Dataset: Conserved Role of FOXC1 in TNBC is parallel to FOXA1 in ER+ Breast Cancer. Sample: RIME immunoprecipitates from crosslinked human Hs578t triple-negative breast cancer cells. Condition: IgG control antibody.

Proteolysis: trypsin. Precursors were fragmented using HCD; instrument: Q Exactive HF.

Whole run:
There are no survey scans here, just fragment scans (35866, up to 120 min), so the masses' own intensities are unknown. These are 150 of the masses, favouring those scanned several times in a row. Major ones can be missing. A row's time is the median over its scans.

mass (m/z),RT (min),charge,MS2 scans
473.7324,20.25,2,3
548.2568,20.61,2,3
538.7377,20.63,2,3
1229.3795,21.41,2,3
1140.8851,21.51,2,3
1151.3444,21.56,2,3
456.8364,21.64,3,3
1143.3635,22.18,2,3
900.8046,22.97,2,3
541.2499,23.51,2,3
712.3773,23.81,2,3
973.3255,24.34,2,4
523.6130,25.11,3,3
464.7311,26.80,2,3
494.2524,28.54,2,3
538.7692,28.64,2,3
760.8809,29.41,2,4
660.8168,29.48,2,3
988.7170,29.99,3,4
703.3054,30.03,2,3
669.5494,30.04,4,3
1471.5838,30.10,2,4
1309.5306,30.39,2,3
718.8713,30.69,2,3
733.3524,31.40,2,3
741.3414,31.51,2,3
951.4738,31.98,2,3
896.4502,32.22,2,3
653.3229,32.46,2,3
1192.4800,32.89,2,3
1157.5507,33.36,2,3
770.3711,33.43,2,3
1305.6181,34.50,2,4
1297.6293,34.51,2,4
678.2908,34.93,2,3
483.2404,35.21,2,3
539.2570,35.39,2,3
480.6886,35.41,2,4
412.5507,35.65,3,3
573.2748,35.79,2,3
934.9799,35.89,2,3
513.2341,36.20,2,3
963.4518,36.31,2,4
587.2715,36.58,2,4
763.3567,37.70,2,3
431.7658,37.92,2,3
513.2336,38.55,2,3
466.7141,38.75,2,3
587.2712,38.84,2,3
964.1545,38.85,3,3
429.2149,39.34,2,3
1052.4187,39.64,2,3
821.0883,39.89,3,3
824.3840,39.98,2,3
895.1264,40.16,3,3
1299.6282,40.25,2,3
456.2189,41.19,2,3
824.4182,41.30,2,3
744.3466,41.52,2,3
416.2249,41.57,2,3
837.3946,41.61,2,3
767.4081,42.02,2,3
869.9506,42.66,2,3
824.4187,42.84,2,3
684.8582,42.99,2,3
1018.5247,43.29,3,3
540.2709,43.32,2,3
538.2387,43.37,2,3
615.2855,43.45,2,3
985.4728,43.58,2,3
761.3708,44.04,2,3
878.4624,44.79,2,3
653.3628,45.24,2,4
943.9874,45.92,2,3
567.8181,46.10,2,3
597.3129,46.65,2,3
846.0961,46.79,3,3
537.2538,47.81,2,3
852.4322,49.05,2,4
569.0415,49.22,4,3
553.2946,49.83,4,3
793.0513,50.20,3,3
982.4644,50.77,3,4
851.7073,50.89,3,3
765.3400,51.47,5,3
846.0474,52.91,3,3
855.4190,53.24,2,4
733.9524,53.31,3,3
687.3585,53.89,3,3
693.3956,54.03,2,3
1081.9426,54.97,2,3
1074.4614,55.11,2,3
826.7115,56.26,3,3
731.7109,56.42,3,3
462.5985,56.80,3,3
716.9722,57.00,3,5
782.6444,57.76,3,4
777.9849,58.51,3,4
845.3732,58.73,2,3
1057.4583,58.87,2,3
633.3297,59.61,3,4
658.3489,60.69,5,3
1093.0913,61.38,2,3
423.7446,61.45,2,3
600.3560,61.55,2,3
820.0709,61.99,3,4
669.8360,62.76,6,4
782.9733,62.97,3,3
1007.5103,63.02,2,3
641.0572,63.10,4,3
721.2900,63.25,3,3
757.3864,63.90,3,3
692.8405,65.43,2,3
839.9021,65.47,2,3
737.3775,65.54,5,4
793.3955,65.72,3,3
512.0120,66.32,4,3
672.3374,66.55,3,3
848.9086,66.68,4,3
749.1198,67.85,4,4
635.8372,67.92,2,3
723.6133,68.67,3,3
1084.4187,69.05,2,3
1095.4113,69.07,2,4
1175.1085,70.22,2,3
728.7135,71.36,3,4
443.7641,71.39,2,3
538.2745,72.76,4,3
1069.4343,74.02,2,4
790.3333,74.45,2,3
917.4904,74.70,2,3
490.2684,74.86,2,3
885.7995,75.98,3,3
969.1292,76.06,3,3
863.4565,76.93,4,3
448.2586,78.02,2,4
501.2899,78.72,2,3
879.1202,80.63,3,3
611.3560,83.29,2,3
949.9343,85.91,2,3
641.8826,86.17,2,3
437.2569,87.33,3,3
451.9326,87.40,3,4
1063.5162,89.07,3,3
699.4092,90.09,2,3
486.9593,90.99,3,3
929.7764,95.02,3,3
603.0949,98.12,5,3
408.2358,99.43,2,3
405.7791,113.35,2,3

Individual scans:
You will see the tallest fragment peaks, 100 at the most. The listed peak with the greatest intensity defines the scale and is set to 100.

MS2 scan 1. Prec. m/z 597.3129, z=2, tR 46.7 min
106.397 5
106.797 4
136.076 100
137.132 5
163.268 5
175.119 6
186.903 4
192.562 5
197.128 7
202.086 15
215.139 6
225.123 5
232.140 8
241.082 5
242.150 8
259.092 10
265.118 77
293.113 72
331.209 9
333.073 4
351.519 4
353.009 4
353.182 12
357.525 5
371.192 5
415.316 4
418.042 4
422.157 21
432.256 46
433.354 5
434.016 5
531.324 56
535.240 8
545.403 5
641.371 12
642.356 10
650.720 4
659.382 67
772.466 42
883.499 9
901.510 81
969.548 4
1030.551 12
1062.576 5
Top hit: YEELQVTVGR
P(correct): 99%
Source protein: Keratin, type II cytoskeletal 2 epidermal (KRT2, P35908) (or a close relative), a common contaminant
Fragment matches: 136.076 imm(Y), 175.119 y1, 232.140 y2, 241.082 internal-EE-H2O, 242.150 internal-LQ, 259.092 internal-EE, 265.118 a2, 293.113 b2, 331.209 y3, 353.182 internal-ELQ-H2O, 371.192 internal-ELQ, 422.157 b3, 432.256 y4, 531.324 y5, 535.240 b4, 641.371 y6-H2O, 642.356 y6-NH3, 659.382 y6, 772.466 y7, 883.499 y8-H2O, 901.510 y8, 1030.551 y9

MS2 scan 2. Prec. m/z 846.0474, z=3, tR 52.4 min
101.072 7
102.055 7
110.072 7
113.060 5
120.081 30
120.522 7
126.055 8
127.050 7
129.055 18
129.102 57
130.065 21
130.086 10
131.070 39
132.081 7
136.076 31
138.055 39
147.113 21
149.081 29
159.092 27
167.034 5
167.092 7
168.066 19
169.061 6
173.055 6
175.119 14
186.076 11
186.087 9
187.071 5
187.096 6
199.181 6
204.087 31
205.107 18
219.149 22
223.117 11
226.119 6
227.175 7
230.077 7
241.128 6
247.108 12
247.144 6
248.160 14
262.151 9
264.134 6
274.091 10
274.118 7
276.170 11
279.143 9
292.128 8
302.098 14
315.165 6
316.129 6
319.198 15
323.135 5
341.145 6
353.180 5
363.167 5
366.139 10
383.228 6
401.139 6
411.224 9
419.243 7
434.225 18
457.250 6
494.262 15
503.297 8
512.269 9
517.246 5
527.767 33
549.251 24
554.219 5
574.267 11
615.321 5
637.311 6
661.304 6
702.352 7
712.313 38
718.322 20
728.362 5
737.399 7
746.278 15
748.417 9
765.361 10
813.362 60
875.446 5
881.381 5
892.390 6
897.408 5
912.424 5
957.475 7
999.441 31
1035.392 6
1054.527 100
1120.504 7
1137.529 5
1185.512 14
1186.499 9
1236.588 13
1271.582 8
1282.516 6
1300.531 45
Top hit: VFKQYANDNGVDGEWTYDDATK
P(correct): 99%
Source protein: Immunoglobulin G-binding protein G (spg, P06654, Streptococcus sp.), a common contaminant
Fragment matches: 101.072 imm(Q), 102.055 imm(E), 120.081 imm(F), 129.102 y1-H2O, 130.086 y1-NH3, 136.076 imm(Y), 147.113 y1, 159.092 imm(W), 219.149 a2, 247.144 b2, 248.160 y2, 302.098 internal-DGE, 319.198 y3, 363.167 internal-QYA, 401.139 internal-NDNG, 434.225 y4, 503.297 b4, 549.251 y5, 712.313 y6, 737.399 b6, 813.362 y7, 999.441 y8, 1120.504 b10-NH3, 1137.529 b10, 1185.512 y10, 1186.499 b21-H2O 2+, 1282.516 y11-H2O, 1300.531 y11

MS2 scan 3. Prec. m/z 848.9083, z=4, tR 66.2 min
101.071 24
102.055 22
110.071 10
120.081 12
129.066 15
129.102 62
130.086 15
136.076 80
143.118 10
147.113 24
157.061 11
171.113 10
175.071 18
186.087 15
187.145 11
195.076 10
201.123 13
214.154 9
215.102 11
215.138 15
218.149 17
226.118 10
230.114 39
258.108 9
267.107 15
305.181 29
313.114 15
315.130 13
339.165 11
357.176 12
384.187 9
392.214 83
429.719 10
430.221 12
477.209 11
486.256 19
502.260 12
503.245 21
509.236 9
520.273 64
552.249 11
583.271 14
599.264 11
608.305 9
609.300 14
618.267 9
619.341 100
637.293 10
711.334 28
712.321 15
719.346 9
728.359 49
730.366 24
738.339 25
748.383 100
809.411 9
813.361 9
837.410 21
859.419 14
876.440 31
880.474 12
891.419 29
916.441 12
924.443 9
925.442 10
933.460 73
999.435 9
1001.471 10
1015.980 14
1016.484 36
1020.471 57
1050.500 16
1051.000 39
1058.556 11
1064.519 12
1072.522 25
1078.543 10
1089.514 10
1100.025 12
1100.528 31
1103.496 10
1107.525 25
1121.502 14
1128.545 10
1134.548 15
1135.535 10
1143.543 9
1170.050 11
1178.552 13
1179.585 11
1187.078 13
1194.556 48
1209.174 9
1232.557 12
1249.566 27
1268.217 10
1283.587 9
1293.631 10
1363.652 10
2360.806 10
Top hit: KDIENQYETQITQIEHEVSSSGQEVQSSAK
P(correct): 99%
Source protein: Keratin, type I cytoskeletal 9 (KRT9, P35527) (or a close relative), a common contaminant
Fragment matches: 101.071 imm(Q), 102.055 imm(E), 110.071 imm(H), 129.102 y1-H2O, 130.086 y1-NH3, 136.076 imm(Y), 147.113 y1, 157.061 internal-SS-H2O, 175.071 internal-SS, 186.087 internal-GQ, 187.145 internal-IT-CO, 201.123 y2-NH3, 215.138 internal-IT, 218.149 y2, 226.118 b2-H2O, 230.114 internal-TQ, 258.108 internal-QE, 267.107 internal-EH, 305.181 y3, 315.130 internal-GQE, 339.165 internal-IEN-H2O, 357.176 internal-IEN, 392.214 y4, 429.719 y8-H2O 2+, 486.256 b4, 502.260 y5-H2O, 503.245 y5-NH3, 509.236 internal-IEHE, 520.273 y5, 552.249 b9-H2O 2+, 583.271 b5-NH3, 619.341 y6, 711.334 b6-NH3, 728.359 b6, 730.366 y7-H2O, 748.383 y7, 859.419 y8-NH3, 876.440 y8, 891.419 b7, 916.441 y9-NH3, 933.460 y9, 1015.980 y19 2+, 1020.471 b8, 1050.500 b17 2+, 1051.000 b17 2+ isotope, 1072.522 y20 2+, 1089.514 y11-H2O, 1100.025 b18 2+, 1100.528 b18 2+ isotope, 1103.496 b9-H2O, 1107.525 y11, 1121.502 b9, 1134.548 b19-H2O 2+, 1143.543 b19 2+, 1178.552 b20-NH3 2+, 1187.078 b20 2+, 1194.556 y12, 1232.557 b10-NH3, 1249.566 b10, 1293.631 y13

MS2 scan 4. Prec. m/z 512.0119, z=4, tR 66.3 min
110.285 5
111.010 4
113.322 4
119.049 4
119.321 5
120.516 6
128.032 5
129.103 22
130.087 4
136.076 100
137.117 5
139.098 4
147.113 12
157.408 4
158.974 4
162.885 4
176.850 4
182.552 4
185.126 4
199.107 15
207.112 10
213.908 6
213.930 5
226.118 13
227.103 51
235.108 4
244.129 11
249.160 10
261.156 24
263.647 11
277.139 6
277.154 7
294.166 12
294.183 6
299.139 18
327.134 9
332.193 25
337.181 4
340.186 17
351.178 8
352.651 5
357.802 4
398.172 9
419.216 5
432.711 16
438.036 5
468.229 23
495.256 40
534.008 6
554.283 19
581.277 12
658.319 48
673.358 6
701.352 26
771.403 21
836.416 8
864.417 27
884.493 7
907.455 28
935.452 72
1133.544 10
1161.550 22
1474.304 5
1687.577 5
Top hit: RHPYFYAPELLYYANK
P(correct): 99%
Source protein: Albumin (ALB, P02769, Bos taurus), a common contaminant
Fragment matches: 129.103 y1-H2O, 130.087 y1-NH3, 136.076 imm(Y), 147.113 y1, 199.107 internal-PE-CO, 207.112 internal-YA-CO, 227.103 internal-PE, 235.108 internal-YA, 244.129 y2-NH3, 249.160 internal-LY-CO, 261.156 y2, 277.139 b2-NH3, 277.154 internal-LY, 294.166 b2, 299.139 internal-YY-CO, 327.134 internal-YY, 332.193 y3, 340.186 internal-PEL, 351.178 b5 2+, 398.172 internal-YYA, 432.711 b6 2+, 468.229 b7 2+, 495.256 y4, 554.283 b4, 581.277 b9 2+, 658.319 y5, 673.358 a5, 701.352 b5, 771.403 y6, 836.416 a6, 864.417 b6, 884.493 y7, 907.455 a7, 935.452 b7, 1161.550 b9

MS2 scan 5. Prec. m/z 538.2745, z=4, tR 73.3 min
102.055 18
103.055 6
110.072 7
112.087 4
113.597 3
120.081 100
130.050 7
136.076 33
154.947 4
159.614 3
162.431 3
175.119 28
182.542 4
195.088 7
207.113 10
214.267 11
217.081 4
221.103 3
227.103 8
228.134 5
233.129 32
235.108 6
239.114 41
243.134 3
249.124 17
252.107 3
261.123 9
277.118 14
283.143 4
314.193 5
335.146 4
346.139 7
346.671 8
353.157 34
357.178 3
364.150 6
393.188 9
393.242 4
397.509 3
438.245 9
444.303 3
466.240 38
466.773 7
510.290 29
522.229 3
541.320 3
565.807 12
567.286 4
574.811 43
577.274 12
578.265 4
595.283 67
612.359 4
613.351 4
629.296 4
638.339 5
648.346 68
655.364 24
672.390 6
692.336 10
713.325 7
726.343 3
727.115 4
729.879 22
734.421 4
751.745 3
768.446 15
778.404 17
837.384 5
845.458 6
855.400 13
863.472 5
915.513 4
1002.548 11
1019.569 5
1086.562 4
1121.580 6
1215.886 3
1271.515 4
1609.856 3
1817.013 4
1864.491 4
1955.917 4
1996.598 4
Top hit: THNLEPYFESFINNLRR
P(correct): 99%
Source protein: Keratin, type II cytoskeletal 1 (KRT1, P04264) (or a close relative), a common contaminant
Fragment matches: 102.055 imm(E), 110.072 imm(H), 112.087 imm(R-NH3), 120.081 imm(F), 136.076 imm(Y), 175.119 y1, 207.113 internal-SF-CO, 217.081 internal-ES, 221.103 b2-H2O, 227.103 internal-EP, 228.134 internal-NL, 233.129 internal-PY-CO, 235.108 internal-SF, 239.114 b2, 243.134 internal-LE, 249.124 internal-FE-CO, 252.107 internal-HN, 261.123 internal-PY, 277.118 internal-FE, 314.193 y2-NH3, 335.146 b3-H2O, 346.139 internal-FES-H2O, 346.671 b6 2+, 353.157 b3, 357.178 internal-NLE, 364.150 internal-FES, 393.242 y6 2+, 438.245 a4, 444.303 y3, 466.240 b4, 466.773 y7 2+, 510.290 y8 2+, 541.320 y4-NH3, 565.807 y9-H2O 2+, 567.286 a5, 574.811 y9 2+, 577.274 b5-H2O, 595.283 b5, 648.346 y10 2+, 655.364 y5-NH3, 672.390 y5, 692.336 b6, 729.879 y11 2+, 768.446 y6-NH3, 778.404 y12 2+, 837.384 b7-H2O, 855.400 b7, 915.513 y7-NH3, 1002.548 y8-NH3, 1019.569 y8

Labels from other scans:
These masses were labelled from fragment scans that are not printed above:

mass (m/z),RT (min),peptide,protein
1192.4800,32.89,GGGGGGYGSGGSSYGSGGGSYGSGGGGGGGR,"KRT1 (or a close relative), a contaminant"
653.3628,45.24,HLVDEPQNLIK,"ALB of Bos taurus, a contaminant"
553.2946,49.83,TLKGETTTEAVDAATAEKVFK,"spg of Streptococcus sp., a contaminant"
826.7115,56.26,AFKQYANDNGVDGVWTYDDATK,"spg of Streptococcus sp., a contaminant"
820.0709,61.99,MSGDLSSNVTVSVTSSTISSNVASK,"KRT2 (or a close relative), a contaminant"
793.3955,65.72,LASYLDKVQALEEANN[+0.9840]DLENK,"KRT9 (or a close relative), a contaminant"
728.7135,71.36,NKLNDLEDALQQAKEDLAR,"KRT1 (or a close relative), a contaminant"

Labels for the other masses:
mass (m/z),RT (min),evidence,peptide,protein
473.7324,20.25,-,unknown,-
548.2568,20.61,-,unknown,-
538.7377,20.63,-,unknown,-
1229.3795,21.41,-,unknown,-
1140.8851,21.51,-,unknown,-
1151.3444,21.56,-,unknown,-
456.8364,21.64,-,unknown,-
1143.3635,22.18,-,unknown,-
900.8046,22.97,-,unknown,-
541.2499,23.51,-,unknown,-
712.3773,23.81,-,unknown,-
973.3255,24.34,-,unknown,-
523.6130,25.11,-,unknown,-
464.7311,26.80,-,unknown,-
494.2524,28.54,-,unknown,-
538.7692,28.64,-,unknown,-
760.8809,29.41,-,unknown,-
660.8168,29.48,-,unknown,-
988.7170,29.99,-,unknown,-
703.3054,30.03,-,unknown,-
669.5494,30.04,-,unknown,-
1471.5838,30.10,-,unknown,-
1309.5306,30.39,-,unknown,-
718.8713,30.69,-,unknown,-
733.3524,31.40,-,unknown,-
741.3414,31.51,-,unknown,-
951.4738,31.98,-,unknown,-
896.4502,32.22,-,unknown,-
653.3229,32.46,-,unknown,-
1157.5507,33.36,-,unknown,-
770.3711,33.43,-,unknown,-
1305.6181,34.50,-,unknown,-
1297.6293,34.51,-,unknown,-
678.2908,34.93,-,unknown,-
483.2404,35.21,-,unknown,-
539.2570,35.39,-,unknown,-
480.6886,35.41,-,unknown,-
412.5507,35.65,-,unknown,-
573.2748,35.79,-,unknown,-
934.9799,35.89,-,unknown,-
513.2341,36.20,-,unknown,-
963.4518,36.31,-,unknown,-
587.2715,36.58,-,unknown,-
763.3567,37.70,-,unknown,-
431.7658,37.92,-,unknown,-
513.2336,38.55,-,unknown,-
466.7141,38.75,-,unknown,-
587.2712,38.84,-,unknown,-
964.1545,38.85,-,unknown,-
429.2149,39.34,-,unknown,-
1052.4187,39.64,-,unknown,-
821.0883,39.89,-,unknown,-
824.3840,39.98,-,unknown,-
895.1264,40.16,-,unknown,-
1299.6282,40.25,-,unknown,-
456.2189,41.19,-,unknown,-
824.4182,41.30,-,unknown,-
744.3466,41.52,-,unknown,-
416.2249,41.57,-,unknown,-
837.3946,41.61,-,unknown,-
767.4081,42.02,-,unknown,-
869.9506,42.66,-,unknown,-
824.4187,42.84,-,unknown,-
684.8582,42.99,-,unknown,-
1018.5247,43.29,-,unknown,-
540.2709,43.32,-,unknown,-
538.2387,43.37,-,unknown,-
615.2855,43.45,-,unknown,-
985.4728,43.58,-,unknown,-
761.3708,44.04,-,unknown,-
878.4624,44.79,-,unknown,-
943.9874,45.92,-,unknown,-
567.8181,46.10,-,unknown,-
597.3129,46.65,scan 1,YEELQVTVGR,"KRT2 (or a close relative), a contaminant"
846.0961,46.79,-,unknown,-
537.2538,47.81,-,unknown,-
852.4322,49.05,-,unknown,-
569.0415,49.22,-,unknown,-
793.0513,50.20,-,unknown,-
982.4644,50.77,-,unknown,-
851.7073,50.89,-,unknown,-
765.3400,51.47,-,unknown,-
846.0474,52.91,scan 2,VFKQYANDNGVDGEWTYDDATK,"spg of Streptococcus sp., a contaminant"
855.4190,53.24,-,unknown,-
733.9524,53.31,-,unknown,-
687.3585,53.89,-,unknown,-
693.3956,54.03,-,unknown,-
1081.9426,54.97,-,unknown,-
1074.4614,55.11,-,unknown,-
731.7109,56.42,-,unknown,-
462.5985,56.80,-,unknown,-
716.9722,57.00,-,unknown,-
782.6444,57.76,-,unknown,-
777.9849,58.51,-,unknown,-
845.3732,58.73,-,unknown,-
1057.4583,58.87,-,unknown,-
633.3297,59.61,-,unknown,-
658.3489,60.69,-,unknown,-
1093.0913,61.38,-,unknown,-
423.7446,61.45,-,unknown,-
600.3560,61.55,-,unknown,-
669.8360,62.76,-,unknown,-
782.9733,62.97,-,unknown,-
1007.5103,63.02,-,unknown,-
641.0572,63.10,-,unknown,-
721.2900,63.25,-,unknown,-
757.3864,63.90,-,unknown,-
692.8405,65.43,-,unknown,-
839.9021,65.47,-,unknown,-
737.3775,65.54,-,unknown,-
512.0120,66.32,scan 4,RHPYFYAPELLYYANK,"ALB of Bos taurus, a contaminant"
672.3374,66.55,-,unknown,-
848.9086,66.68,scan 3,KDIENQYETQITQIEHEVSSSGQEVQSSAK,"KRT9 (or a close relative), a contaminant"
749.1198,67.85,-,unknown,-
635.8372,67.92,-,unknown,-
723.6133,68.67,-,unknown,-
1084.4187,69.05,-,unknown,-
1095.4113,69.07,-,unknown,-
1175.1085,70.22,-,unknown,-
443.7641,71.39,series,"probably a PEG-type polymer or detergent, in a series with steps of C2H4O",-
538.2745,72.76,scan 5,THNLEPYFESFINNLRR,"KRT1 (or a close relative), a contaminant"
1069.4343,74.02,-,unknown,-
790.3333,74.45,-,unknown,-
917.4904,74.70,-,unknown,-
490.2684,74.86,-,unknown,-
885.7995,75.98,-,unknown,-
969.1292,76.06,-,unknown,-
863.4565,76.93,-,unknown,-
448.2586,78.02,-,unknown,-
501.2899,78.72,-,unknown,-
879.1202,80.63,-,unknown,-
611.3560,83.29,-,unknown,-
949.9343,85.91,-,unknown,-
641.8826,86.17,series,"probably a PEG-type polymer or detergent, in a series with steps of C2H4O",-
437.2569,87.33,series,"probably a PEG-type polymer or detergent, in a series with steps of C2H4O",-
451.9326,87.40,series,"probably a PEG-type polymer or detergent, in a series with steps of C2H4O",-
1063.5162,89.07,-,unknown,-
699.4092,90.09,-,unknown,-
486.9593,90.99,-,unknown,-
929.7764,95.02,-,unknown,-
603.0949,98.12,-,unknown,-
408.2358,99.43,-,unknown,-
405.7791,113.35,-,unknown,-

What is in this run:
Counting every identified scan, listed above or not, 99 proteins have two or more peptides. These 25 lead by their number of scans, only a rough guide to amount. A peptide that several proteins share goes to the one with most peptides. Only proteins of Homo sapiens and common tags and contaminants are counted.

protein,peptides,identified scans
"Immunoglobulin G-binding protein G (spg, P06654, Streptococcus sp.), a common contaminant",21,298
"Albumin (ALB, P02769, Bos taurus), a common contaminant",21,197
"Keratin, type II cytoskeletal 1 (KRT1, P04264), a common contaminant",42,167
"Keratin, type I cytoskeletal 9 (KRT9, P35527), a common contaminant",33,155
"Keratin, type I cytoskeletal 10 (KRT10, P13645), a common contaminant",31,87
"Keratin, type II cytoskeletal 2 epidermal (KRT2, P35908), a common contaminant",32,85
"Vimentin (VIM, P08670)",38,67
"Desmoplakin (DSP, P15924)",23,25
"Keratin, type II cytoskeletal 5 (KRT5, P13647), a common contaminant",14,23
"Actin, cytoplasmic 2 (ACTG1, P63261) (or a close relative)",12,23
"Keratin, type I cytoskeletal 14 (KRT14, P02533), a common contaminant",17,21
"Keratin, type I cytoskeletal 16 (KRT16, P08779), a common contaminant",10,21
"Prelamin-A/C (LMNA, P02545)",13,13
"Junction plakoglobin (JUP, P14923)",11,12
"Myosin-9 (MYH9, P35579)",11,11
"Fibronectin (FN1, P02751)",11,11
"Transthyretin (TTR, O46375, Bos taurus), a common contaminant",7,11
"Keratin, type II cytoskeletal 6A (KRT6A, P02538) (or a close relative), a common contaminant",10,10
"Histone H4 (H4C1, P62805)",6,10
"Desmoglein-1 (DSG1, Q02413), a common contaminant",7,9
"Trypsin (P00761, Sus scrofa), a common contaminant",2,9
"Heterogeneous nuclear ribonucleoproteins A2/B1 (HNRNPA2B1, P22626)",8,8
"Keratin, type II cytoskeletal 78 (KRT78, Q8N1N4), a common contaminant",7,7
"Annexin A2 (ANXA2, P07355)",7,7
"Keratin, type II cytoskeletal 1b (KRT77, Q7Z794), a common contaminant",6,7